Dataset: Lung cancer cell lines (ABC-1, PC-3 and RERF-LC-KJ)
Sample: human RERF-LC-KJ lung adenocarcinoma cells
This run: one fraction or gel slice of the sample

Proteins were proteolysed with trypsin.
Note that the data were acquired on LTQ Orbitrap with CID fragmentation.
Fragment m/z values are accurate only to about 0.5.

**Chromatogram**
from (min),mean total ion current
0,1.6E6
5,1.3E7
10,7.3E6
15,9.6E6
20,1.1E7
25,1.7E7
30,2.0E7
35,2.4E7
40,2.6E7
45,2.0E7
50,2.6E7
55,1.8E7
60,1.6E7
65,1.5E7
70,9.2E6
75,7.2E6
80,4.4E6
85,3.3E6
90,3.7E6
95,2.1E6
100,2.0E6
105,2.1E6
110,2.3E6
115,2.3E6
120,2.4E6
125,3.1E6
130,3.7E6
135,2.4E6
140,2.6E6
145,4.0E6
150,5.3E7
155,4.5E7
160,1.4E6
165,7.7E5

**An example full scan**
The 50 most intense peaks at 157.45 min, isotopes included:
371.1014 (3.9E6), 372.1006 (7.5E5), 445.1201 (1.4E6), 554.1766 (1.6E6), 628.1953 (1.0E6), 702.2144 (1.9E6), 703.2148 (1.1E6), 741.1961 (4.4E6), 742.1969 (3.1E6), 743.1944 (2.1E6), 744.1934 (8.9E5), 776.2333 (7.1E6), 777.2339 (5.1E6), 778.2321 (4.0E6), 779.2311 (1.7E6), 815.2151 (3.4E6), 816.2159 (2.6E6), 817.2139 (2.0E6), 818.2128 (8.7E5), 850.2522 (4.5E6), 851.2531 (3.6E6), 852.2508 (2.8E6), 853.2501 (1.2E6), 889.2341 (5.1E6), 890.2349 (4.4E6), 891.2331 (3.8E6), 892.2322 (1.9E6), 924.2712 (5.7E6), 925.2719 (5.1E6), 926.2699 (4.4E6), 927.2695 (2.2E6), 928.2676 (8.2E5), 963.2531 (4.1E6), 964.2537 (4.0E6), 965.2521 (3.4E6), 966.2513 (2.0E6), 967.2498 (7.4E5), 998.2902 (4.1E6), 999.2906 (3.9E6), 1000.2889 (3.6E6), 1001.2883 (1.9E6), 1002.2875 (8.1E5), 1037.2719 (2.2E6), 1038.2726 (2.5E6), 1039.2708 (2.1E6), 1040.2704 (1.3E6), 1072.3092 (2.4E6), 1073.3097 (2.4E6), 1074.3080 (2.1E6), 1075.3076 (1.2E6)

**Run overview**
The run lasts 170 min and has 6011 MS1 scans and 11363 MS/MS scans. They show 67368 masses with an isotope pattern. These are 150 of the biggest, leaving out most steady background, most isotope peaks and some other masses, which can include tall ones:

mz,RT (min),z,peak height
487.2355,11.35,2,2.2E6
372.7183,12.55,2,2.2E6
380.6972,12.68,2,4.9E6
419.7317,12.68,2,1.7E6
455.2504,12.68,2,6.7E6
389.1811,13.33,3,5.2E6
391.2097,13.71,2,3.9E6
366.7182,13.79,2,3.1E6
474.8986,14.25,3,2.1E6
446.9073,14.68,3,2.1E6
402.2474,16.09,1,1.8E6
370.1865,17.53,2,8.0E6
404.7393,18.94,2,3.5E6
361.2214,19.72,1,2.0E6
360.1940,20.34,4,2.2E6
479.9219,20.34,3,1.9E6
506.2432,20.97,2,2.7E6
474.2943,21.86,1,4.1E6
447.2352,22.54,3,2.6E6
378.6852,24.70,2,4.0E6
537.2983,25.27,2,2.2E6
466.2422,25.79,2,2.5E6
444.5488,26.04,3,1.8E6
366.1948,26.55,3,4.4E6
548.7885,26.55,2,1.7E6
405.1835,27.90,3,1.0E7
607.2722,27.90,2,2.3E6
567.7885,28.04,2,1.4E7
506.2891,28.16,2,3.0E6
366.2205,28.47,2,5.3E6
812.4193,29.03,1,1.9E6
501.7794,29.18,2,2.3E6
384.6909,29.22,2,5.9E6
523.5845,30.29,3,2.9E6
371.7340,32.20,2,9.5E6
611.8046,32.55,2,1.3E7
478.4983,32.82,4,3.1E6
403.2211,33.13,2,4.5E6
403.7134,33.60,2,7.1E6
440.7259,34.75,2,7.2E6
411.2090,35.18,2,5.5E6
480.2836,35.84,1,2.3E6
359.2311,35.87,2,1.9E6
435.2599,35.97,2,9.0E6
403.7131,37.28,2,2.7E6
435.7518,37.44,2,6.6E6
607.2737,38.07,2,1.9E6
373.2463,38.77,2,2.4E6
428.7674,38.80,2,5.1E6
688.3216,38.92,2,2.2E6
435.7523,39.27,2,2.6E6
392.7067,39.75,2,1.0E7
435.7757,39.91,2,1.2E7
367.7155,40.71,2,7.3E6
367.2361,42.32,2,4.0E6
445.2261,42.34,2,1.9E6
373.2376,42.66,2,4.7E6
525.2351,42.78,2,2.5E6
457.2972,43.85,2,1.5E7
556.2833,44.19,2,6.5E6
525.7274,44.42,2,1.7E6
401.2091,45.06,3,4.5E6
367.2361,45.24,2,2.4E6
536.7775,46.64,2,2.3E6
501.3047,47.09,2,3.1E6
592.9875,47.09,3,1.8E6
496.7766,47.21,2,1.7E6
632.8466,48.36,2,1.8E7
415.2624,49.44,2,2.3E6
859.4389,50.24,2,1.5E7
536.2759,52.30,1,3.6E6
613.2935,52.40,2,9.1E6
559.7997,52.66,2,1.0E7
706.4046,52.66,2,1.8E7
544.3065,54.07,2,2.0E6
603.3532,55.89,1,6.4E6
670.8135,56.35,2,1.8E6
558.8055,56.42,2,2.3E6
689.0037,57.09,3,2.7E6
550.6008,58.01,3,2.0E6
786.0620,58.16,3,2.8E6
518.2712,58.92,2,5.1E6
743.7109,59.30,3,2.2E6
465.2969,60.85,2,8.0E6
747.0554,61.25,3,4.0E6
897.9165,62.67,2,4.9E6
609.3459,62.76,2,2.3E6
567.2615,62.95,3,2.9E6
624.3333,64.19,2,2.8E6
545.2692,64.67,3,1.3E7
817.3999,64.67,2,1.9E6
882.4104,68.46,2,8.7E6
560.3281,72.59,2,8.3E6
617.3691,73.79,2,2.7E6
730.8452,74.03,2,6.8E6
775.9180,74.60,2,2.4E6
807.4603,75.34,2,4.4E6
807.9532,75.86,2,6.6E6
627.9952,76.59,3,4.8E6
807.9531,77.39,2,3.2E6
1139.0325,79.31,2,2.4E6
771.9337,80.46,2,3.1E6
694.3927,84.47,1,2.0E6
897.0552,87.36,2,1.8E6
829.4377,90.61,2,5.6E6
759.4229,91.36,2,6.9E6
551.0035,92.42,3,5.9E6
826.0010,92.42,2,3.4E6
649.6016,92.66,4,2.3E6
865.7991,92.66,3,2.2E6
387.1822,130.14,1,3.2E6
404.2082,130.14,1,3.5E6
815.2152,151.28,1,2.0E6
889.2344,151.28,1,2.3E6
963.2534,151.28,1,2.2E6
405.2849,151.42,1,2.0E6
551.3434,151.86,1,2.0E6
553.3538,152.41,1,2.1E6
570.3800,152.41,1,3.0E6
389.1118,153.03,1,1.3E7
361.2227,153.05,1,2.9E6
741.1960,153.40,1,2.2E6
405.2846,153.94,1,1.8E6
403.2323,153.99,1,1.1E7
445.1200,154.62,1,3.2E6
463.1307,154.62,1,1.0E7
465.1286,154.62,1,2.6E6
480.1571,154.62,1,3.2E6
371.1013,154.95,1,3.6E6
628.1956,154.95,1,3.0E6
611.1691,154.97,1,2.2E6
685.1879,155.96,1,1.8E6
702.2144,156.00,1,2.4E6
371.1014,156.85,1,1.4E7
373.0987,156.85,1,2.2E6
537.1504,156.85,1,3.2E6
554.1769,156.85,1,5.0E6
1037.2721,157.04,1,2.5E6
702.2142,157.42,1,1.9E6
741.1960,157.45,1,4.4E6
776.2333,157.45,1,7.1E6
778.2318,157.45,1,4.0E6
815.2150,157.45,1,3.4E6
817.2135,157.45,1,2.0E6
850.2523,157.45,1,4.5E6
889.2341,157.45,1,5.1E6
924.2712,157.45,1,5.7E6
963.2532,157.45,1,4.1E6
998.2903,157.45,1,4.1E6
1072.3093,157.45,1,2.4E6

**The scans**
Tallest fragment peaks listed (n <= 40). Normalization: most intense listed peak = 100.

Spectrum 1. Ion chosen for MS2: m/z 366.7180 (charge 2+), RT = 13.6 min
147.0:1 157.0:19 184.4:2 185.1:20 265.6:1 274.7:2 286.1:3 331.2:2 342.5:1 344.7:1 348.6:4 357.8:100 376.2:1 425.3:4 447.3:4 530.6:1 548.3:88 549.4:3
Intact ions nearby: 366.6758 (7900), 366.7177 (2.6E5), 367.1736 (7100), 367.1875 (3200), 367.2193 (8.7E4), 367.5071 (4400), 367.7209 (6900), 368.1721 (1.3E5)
Ranked matches:
1. LATATGAK [very high, 99%]
Ion assignments:
147.0 → y1
157.0 → a2
185.1 → b2
286.1 → b3
357.8 → precursor-H2O++
447.3 → y5
548.3 → y6
549.4 → y6 iso1

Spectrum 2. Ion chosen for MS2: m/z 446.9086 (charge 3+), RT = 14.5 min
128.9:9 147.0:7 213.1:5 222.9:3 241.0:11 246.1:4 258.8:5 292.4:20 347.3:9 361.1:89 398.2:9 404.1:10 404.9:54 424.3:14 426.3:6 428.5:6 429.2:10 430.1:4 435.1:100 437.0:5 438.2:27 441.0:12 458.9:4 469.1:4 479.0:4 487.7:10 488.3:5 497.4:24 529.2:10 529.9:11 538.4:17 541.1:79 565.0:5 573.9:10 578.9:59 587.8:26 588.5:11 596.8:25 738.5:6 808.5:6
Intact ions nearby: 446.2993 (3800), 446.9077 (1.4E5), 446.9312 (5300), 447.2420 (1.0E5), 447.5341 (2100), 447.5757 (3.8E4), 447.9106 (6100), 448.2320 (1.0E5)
Ranked matches:
1. EESGKPGAHVTVK [very high, 99%]
Ion assignments:
147.0 → y1
241.0 → b2-H2O
246.1 → y2
292.4 → y5++
347.3 → y3
361.1 → y11+++
404.1 → y12+++
404.9 → y8++
429.2 → y4-NH3
430.1 → y4-NH3 iso1
438.2 → b9-H2O++
441.0 → precursor-H2O+++
469.1 → y9++
487.7 → b10-H2O++
497.4 → y10++
538.4 → b11-H2O++
541.1 → y11++
587.8 → b12-H2O++
808.5 → y8

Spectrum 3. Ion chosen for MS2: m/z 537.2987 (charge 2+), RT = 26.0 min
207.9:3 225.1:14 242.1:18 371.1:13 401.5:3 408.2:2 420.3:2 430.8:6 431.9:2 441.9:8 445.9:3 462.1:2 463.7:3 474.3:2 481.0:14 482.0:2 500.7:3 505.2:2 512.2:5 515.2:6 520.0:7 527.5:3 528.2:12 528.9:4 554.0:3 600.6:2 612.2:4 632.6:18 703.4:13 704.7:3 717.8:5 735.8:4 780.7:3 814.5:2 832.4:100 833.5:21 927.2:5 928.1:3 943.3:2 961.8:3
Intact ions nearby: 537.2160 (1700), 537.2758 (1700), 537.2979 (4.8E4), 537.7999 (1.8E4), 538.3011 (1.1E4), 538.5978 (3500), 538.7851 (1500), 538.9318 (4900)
Ranked matches:
1. IQEAGTEVVK [very high, 99%]
Ion assignments:
225.1 → b2-NH3
242.1 → b2
371.1 → b3
474.3 → y4
481.0 → y9++
528.2 → precursor-H2O++
703.4 → y7
832.4 → y8
833.5 → y8 iso1

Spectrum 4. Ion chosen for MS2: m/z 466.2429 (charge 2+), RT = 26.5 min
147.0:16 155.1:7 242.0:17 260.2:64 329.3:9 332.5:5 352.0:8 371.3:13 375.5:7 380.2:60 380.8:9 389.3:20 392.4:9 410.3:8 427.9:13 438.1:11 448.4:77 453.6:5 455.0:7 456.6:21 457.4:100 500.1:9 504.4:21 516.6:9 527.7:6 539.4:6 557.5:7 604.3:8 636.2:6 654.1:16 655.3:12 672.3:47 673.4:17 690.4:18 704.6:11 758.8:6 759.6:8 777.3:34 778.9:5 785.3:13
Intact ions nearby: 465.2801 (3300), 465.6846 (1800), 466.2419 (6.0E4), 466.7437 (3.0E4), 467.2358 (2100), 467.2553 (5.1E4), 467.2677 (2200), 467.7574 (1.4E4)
Ranked matches:
1. GPSSVEDIK [very high, 99%]
Ion assignments:
147.0 → y1
155.1 → b2
242.0 → b3
260.2 → y2
329.3 → b4
380.2 → y7-H2O++
389.3 → y7++
410.3 → b5-H2O
457.4 → precursor-H2O++
504.4 → y4
557.5 → b6
654.1 → b7-H2O
672.3 → b7
673.4 → b7 iso1
690.4 → y6
777.3 → y7
785.3 → b8

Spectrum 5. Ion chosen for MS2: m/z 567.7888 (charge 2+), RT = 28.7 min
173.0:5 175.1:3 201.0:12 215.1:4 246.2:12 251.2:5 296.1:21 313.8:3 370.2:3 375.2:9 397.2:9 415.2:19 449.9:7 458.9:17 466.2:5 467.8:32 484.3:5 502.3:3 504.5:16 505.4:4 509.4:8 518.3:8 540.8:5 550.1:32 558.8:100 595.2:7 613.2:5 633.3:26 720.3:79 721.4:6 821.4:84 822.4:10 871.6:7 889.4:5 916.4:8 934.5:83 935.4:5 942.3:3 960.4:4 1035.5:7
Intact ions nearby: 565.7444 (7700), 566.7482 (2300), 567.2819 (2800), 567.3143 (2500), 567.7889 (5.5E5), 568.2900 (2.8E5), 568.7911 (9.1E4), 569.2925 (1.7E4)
Ranked matches:
1. VTLTSEEEAR [very high, 99%]
Ion assignments:
175.1 → y1
201.0 → b2
246.2 → y2
375.2 → y3
397.2 → b4-H2O
415.2 → b4
458.9 → y8-H2O++
467.8 → y8++
484.3 → b5-H2O
502.3 → b5
509.4 → y9-H2O++
518.3 → y9++
558.8 → precursor-H2O++
633.3 → y5
720.3 → y6
721.4 → y6 iso1
821.4 → y7
822.4 → y7 iso1
871.6 → b8-H2O
889.4 → b8
916.4 → y8-H2O
934.5 → y8
935.4 → y8 iso1
960.4 → b9
1035.5 → y9

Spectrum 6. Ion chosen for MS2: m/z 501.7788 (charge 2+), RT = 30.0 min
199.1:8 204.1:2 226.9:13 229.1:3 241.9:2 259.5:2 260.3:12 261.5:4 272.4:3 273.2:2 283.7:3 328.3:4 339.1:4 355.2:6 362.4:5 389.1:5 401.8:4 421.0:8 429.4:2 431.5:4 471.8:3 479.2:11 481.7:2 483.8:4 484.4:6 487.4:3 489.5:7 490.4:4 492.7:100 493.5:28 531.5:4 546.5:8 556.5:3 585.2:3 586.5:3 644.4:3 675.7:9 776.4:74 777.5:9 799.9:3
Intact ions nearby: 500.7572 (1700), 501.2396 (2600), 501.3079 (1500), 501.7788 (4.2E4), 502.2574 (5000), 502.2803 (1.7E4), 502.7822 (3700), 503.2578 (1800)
Ranked matches:
1. LITEDVQGK [high, 90%]
Ion assignments:
226.9 → b2
328.3 → b3
431.5 → y4
492.7 → precursor-H2O++
546.5 → y5
675.7 → y6
776.4 → y7
777.5 → y7 iso1

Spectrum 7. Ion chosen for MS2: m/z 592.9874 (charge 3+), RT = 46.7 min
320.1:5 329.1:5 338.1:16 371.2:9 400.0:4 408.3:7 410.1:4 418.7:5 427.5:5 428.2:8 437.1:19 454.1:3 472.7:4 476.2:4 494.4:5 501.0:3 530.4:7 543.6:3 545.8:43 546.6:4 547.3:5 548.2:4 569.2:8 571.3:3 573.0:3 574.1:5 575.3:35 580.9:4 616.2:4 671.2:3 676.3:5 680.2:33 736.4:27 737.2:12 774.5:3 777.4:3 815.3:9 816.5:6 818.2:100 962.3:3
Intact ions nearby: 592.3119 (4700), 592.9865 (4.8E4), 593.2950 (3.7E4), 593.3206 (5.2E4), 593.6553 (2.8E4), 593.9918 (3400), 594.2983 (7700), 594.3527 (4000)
Ranked matches:
1. AAYLQETGKPLDETLK [very high, 99%]
Ion assignments:
501.0 → y9++
545.8 → y14+++
547.3 → b5
676.3 → b6
680.2 → y12++
736.4 → y13++
777.4 → b7
815.3 → y7
816.5 → y7 iso1
818.2 → y14++

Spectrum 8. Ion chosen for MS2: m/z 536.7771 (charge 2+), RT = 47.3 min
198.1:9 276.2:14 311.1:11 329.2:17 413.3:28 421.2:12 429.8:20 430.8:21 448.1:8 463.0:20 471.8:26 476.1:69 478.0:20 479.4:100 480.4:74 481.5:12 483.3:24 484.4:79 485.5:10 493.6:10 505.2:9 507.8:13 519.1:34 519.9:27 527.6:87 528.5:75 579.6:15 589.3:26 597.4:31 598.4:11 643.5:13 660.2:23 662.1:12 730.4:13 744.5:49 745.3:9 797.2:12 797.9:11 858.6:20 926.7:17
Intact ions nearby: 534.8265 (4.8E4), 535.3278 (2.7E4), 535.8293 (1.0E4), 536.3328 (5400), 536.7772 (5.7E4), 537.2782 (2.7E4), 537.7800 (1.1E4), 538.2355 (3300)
Ranked matches:
1. [+42.0106]-ATNFLAHEK [very high, 99%]
Ion assignments:
276.2 → y2
311.1 → b3-H2O
329.2 → b3
413.3 → y3
429.8 → y7++
476.1 → b4
484.4 → y4
485.5 → y4 iso1
527.6 → precursor-H2O++
589.3 → b5
597.4 → y5
598.4 → y5 iso1
744.5 → y6
745.3 → y6 iso1
858.6 → y7

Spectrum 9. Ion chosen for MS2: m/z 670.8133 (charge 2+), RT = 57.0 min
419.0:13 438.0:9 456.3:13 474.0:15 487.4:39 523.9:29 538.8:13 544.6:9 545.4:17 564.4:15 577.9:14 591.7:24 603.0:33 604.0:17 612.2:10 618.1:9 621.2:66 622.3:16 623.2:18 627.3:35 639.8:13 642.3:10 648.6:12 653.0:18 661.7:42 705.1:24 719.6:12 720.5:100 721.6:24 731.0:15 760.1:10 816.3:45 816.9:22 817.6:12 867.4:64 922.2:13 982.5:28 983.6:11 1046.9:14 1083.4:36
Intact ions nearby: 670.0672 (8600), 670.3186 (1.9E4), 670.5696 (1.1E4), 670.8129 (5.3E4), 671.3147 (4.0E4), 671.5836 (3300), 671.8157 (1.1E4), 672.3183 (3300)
Ranked matches:
1. GTVTDFPGFDER [very high, 99%]
Ion assignments:
419.0 → y3
456.3 → b5-H2O
474.0 → b5
591.7 → y10++
621.2 → b6
622.3 → b6 iso1
623.2 → y5
642.3 → y11++
661.7 → precursor-H2O++
720.5 → y6
721.6 → y6 iso1
867.4 → y7
982.5 → y8
983.6 → y8 iso1
1083.4 → y9

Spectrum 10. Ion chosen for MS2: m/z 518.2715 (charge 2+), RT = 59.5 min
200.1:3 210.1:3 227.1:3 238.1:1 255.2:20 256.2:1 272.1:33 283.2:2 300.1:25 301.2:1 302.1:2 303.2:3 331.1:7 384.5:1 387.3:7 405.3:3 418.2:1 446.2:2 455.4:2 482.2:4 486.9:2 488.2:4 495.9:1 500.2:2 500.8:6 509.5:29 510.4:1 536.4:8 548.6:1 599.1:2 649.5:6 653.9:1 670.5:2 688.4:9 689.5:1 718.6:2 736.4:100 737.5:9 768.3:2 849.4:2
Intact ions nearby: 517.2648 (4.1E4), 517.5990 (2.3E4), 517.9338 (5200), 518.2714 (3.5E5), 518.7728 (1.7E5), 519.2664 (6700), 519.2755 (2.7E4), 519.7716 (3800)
Ranked matches:
1. WISIMTER [very high, 99%]
Ion assignments:
272.1 → a2
300.1 → b2
405.3 → y3
482.2 → b4-H2O
500.2 → b4
509.5 → precursor-H2O++
536.4 → y4
649.5 → y5
736.4 → y6
737.5 → y6 iso1
849.4 → y7

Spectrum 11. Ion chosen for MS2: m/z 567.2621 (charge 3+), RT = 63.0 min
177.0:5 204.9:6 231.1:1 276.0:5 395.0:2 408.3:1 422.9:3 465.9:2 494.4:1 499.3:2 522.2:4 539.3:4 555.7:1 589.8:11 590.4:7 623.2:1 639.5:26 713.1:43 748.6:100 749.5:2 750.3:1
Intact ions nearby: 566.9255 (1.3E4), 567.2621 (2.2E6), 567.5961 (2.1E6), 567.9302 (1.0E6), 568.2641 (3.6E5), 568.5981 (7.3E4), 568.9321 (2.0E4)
Ranked matches:
1. GFAFVTFDDHDSVDK [very high, 99%]
Ion assignments:
177.0 → a2
204.9 → b2
276.0 → b3
422.9 → b4
522.2 → b5
539.3 → y9++
589.8 → y10++
623.2 → b6
639.5 → y11++
713.1 → y12++
748.6 → y13++

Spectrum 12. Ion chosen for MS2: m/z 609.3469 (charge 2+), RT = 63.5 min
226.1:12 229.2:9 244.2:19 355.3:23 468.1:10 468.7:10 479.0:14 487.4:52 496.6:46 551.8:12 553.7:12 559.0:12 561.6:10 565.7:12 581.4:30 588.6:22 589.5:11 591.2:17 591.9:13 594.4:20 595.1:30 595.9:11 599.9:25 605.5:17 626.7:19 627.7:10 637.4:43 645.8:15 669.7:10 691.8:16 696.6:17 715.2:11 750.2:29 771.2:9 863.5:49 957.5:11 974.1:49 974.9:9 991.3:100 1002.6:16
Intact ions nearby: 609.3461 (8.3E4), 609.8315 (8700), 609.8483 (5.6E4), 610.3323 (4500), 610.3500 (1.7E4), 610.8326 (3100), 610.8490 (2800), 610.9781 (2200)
Ranked matches:
1. IIQLLDDYPK [very high, 99%]
Ion assignments:
226.1 → y2-H2O
244.2 → y2
355.3 → b3
487.4 → y8-H2O++
496.6 → y8++
581.4 → b5
637.4 → y5
696.6 → b6
750.2 → y6
863.5 → y7
957.5 → b8-NH3
991.3 → y8

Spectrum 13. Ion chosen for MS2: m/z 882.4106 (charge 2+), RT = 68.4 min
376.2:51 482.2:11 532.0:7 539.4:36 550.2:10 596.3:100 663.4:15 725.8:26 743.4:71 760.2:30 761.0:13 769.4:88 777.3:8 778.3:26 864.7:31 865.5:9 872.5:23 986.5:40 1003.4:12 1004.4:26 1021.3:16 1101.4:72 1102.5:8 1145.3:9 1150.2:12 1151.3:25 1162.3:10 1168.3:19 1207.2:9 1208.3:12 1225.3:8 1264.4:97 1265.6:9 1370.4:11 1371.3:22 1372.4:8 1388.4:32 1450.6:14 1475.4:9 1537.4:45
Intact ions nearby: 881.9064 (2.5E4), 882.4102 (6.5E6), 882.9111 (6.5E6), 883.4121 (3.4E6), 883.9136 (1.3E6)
Ranked matches:
1. LISWYDNEFGYSNR [very high, 99%]
Ion assignments:
376.2 → y3
482.2 → b4-H2O
539.4 → y4
596.3 → y5
663.4 → b5
725.8 → y11++
743.4 → y6
760.2 → b6-H2O or y12-H2O++
769.4 → y12++
778.3 → b6
872.5 → y7
986.5 → y8
1003.4 → b8-H2O
1004.4 → b8-NH3
1021.3 → b8
1101.4 → y9
1102.5 → y9 iso1
1264.4 → y10
1265.6 → y10 iso1
1370.4 → b11-H2O
1388.4 → b11
1450.6 → y11
1537.4 → y12

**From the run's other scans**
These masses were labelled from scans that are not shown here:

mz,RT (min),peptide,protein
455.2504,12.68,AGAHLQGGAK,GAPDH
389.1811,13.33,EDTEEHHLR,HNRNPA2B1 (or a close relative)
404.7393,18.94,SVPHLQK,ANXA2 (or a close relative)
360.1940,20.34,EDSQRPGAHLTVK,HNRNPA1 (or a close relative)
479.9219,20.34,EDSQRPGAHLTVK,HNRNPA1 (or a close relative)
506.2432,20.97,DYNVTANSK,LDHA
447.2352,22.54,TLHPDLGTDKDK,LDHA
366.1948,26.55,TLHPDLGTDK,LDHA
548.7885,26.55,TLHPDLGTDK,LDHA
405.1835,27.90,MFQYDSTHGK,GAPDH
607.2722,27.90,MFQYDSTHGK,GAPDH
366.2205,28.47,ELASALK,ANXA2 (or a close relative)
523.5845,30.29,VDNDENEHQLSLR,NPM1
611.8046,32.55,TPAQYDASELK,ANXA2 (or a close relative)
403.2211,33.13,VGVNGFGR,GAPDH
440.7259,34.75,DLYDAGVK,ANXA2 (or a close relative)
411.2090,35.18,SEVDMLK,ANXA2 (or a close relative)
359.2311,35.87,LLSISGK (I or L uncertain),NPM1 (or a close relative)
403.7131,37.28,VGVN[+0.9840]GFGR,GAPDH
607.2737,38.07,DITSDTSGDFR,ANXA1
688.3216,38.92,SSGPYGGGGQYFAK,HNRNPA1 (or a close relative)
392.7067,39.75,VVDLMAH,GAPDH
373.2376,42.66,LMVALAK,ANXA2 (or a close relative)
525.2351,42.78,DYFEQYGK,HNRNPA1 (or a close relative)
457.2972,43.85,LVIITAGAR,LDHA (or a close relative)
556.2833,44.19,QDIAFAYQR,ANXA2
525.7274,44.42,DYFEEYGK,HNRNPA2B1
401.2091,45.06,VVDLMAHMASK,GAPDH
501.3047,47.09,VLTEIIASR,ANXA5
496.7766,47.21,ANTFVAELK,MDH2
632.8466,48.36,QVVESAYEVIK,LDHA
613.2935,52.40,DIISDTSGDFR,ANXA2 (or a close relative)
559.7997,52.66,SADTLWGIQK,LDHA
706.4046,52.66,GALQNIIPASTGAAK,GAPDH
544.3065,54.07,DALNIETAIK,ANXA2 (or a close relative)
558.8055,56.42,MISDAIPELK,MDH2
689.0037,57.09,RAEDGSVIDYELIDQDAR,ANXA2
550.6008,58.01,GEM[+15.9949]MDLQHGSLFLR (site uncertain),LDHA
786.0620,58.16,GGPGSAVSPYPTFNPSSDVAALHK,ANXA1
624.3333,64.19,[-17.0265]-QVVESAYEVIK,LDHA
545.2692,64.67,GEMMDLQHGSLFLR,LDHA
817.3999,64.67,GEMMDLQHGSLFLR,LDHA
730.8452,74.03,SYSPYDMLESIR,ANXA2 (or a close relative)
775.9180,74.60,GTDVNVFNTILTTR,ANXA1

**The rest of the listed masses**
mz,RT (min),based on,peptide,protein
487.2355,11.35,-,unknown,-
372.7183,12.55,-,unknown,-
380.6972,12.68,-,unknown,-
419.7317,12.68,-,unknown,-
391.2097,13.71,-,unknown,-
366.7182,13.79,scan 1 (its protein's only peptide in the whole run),LATATGAK,WDR11 (rests on one peptide)
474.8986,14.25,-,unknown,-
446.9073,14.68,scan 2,EESGKPGAHVTVK,HNRNPA2B1
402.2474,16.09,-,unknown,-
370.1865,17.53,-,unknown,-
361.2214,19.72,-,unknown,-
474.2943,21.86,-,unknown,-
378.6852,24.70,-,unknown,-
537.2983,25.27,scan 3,IQEAGTEVVK,MDH2
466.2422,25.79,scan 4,GPSSVEDIK,NPM1
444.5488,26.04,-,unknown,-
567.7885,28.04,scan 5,VTLTSEEEAR,LDHA
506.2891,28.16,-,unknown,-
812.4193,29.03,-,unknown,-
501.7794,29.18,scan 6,LITEDVQGK,RPS3A
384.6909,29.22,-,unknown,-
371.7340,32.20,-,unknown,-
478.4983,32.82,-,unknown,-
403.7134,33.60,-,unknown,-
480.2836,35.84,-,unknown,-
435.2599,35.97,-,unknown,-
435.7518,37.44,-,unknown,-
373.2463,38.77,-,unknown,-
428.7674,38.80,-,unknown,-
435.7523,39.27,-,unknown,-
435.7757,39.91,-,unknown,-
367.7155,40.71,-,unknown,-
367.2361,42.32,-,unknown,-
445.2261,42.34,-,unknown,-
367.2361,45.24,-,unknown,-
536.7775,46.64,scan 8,[+42.0106]-ATNFLAHEK,EEF1D
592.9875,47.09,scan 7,AAYLQETGKPLDETLK,ANXA1
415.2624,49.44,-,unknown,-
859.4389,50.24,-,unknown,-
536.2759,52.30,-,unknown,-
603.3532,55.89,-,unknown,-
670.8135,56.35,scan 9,GTVTDFPGFDER,ANXA5
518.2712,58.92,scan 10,WISIMTER,ANXA2 (or a close relative)
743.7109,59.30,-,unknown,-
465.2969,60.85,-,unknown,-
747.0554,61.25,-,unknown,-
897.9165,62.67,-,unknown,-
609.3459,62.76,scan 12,IIQLLDDYPK,RPLP0 (or a close relative)
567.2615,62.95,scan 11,GFAFVTFDDHDSVDK,HNRNPA1 (or a close relative)
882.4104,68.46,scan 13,LISWYDNEFGYSNR,GAPDH
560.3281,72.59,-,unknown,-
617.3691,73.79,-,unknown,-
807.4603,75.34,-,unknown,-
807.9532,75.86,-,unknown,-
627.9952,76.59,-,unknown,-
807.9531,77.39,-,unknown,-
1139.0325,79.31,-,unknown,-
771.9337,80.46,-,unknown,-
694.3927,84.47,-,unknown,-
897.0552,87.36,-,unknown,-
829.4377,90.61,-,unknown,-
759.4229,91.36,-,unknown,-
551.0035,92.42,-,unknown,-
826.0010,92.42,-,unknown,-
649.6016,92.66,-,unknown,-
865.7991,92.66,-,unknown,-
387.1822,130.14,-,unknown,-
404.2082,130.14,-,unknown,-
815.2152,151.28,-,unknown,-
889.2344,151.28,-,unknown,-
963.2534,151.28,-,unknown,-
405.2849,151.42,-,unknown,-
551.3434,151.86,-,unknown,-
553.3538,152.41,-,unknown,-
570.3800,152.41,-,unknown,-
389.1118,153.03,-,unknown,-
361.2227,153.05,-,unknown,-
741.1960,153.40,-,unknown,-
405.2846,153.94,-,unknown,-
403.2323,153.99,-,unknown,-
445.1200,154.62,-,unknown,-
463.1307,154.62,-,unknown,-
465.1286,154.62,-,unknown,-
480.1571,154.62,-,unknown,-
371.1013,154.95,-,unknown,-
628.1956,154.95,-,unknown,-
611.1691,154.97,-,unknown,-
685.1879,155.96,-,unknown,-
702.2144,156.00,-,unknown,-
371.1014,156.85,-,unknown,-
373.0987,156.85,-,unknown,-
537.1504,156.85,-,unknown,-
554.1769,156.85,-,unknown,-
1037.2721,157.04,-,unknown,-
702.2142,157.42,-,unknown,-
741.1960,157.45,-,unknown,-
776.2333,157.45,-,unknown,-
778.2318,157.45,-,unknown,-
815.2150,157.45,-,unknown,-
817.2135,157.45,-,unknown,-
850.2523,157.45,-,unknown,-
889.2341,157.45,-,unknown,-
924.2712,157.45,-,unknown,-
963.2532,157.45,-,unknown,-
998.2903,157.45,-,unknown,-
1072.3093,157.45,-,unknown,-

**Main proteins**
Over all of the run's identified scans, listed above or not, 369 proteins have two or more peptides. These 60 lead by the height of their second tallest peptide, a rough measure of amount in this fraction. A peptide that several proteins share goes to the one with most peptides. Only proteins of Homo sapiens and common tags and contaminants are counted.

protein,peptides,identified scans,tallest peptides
"L-lactate dehydrogenase A chain (LDHA, P00338)",25,179,1.8E7 1.5E7 1.4E7
"Glyceraldehyde-3-phosphate dehydrogenase (GAPDH, P04406)",34,269,1.8E7 1.0E7 1.0E7
"Annexin A2 (ANXA2, P07355)",25,144,1.3E7 9.1E6 9.0E6
"Annexin A1 (ANXA1, P04083)",16,39,3.0E6 2.8E6 2.4E6
"Heterogeneous nuclear ribonucleoproteins A2/B1 (HNRNPA2B1, P22626)",23,58,5.2E6 2.7E6 2.6E6
"Heterogeneous nuclear ribonucleoprotein A1 (HNRNPA1, P09651) (or a close relative)",22,40,2.9E6 2.5E6 2.2E6
"Nucleophosmin (NPM1, P06748)",7,17,2.9E6 2.5E6 1.9E6
"Malate dehydrogenase, mitochondrial (MDH2, P40926)",18,36,2.3E6 2.2E6 1.7E6
"Annexin A5 (ANXA5, P08758)",13,26,3.1E6 2.1E6 1.8E6
"Elongation factor 1-delta (EEF1D, P29692)",11,20,2.3E6 1.7E6 1.2E6
"Small ribosomal subunit protein eS1 (RPS3A, P61247)",13,20,2.3E6 1.4E6 9.8E5
"Trypsin (P00761, Sus scrofa), a common contaminant",6,22,8.7E6 1.3E6 9.4E5
"Large ribosomal subunit protein uL10 (RPLP0, P05388)",9,24,2.3E6 1.2E6 1.1E6
"Malate dehydrogenase, cytoplasmic (MDH1, P40925)",14,19,1.2E6 1.1E6 8.2E5
"Elongation factor 1-alpha 1 (EEF1A1, P68104) (or a close relative)",11,19,1.3E6 1.1E6 5.6E5
"Translocon-associated protein subunit alpha (SSR1, P43307)",7,13,1.1E6 1.1E6 3.1E5
"Nascent polypeptide-associated complex subunit alpha (NACA, Q13765)",5,10,1.4E6 1.1E6 4.3E5
"Prohibitin-2 (PHB2, Q99623)",13,18,9.8E5 9.6E5 9.1E5
"14-3-3 protein epsilon (YWHAE, P62258)",13,27,1.8E6 9.2E5 7.5E5
"Non-selective voltage-gated ion channel VDAC1 (VDAC1, P21796)",10,16,1.0E6 9.2E5 7.1E5
"Proliferating cell nuclear antigen (PCNA, P12004)",7,11,8.9E5 8.6E5 7.8E5
"Heterogeneous nuclear ribonucleoprotein D-like (HNRNPDL, O14979)",4,6,8.1E5 8.0E5 4.3E5
"Endoplasmic reticulum-Golgi intermediate compartment protein 1 (ERGIC1, Q969X5)",8,9,9.1E5 7.8E5 7.0E5
"Small ribosomal subunit protein uS5 (RPS2, P15880)",5,9,8.1E5 7.0E5 4.6E5
"Guanine nucleotide-binding protein G(I)/G(S)/G(T) subunit beta-2 (GNB2, P62879) (or a close relative)",5,8,8.5E5 7.0E5 3.0E5
"Actin, cytoplasmic 2 (ACTG1, P63261) (or a close relative)",15,31,7.0E5 6.2E5 4.8E5
"Small ribosomal subunit protein RACK1 (RACK1, P63244)",9,10,6.8E5 5.7E5 4.6E5
"Galectin-3 (LGALS3, P17931)",8,11,8.4E5 5.6E5 5.3E5
"Leucine-rich repeat-containing protein 59 (LRRC59, Q96AG4)",8,8,7.1E5 5.6E5 5.1E5
"Small ribosomal subunit protein uS3 (RPS3, P23396)",14,18,6.4E5 5.4E5 5.3E5
"Serine/arginine-rich splicing factor 7 (SRSF7, Q16629)",5,9,7.4E5 5.3E5 4.8E5
"Annexin A3 (ANXA3, P12429)",12,16,5.4E5 5.1E5 5.0E5
"Serine/arginine-rich splicing factor 1 (SRSF1, Q07955)",13,21,7.4E5 4.4E5 2.7E5
"F-actin-capping protein subunit alpha-1 (CAPZA1, P52907)",10,14,5.8E5 4.4E5 3.4E5
"NAD(P)H dehydrogenase [quinone] 1 (NQO1, P15559)",11,13,4.5E5 4.4E5 3.3E5
"L-lactate dehydrogenase B chain (LDHB, P07195)",8,12,7.3E5 4.3E5 4.3E5
"Large ribosomal subunit protein eL8 (RPL7A, P62424)",6,7,4.6E5 4.3E5 2.7E5
"Fructose-bisphosphate aldolase A (ALDOA, P04075)",12,15,5.4E5 4.2E5 3.5E5
"Heterogeneous nuclear ribonucleoprotein A0 (HNRNPA0, Q13151)",6,8,4.8E5 4.2E5 1.7E5
"Eukaryotic translation initiation factor 3 subunit J (EIF3J, O75822)",10,12,5.3E5 3.9E5 2.0E5
"Isoform 2 of Tropomyosin alpha-4 chain (TPM4, P67936-2)",10,11,1.2E6 3.8E5 2.4E5
"Small ribosomal subunit protein eS6 (RPS6, P62753)",5,10,7.8E5 3.7E5 3.5E5
"Inorganic pyrophosphatase 2, mitochondrial (PPA2, Q9H2U2)",9,9,4.3E5 3.7E5 3.1E5
"Vesicular integral-membrane protein VIP36 (LMAN2, Q12907)",7,8,5.3E5 3.7E5 2.2E5
"Non-selective voltage-gated ion channel VDAC2 (VDAC2, P45880)",10,10,7.1E5 3.6E5 3.3E5
"14-3-3 protein zeta/delta (YWHAZ, P63104)",6,8,3.9E5 3.6E5 3.5E5
"Aminoacyl tRNA synthase complex-interacting multifunctional protein 1 (AIMP1, Q12904)",9,12,7.7E5 3.4E5 3.4E5
"rRNA 2'-O-methyltransferase fibrillarin (FBL, P22087)",6,8,4.8E5 3.3E5 8.4E4
"ATP synthase F(1) complex subunit gamma, mitochondrial (ATP5F1C, P36542)",5,6,3.5E5 3.2E5 2.2E5
"Tropomyosin alpha-1 chain (TPM1, P09493)",8,11,4.5E5 3.1E5 3.1E5
"Keratin, type II cytoskeletal 8 (KRT8, P05787)",15,17,3.1E5 3.0E5 2.9E5
"Heterogeneous nuclear ribonucleoprotein H3 (HNRNPH3, P31942)",10,13,3.8E5 3.0E5 2.4E5
"Phosphatidylinositol transfer protein beta isoform (PITPNB, P48739)",9,11,4.1E5 3.0E5 2.7E5
"Alpha-soluble NSF attachment protein (NAPA, P54920)",7,10,3.2E5 3.0E5 2.0E5
"Charged multivesicular body protein 4b (CHMP4B, Q9H444)",8,8,3.3E5 3.0E5 2.6E5
"Inorganic pyrophosphatase (PPA1, Q15181)",8,12,4.3E5 2.8E5 2.5E5
"Keratin, type I cytoskeletal 19 (KRT19, P08727)",19,60,5.4E5 2.7E5 2.4E5
"ADP/ATP translocase 2 (SLC25A5, P05141)",6,6,3.5E5 2.6E5 2.5E5
"NADH-cytochrome b5 reductase 3 (CYB5R3, P00387)",7,8,3.4E5 2.5E5 1.4E5
"Small ribosomal subunit protein eS4, X isoform (RPS4X, P62701)",6,6,2.9E5 2.5E5 2.3E5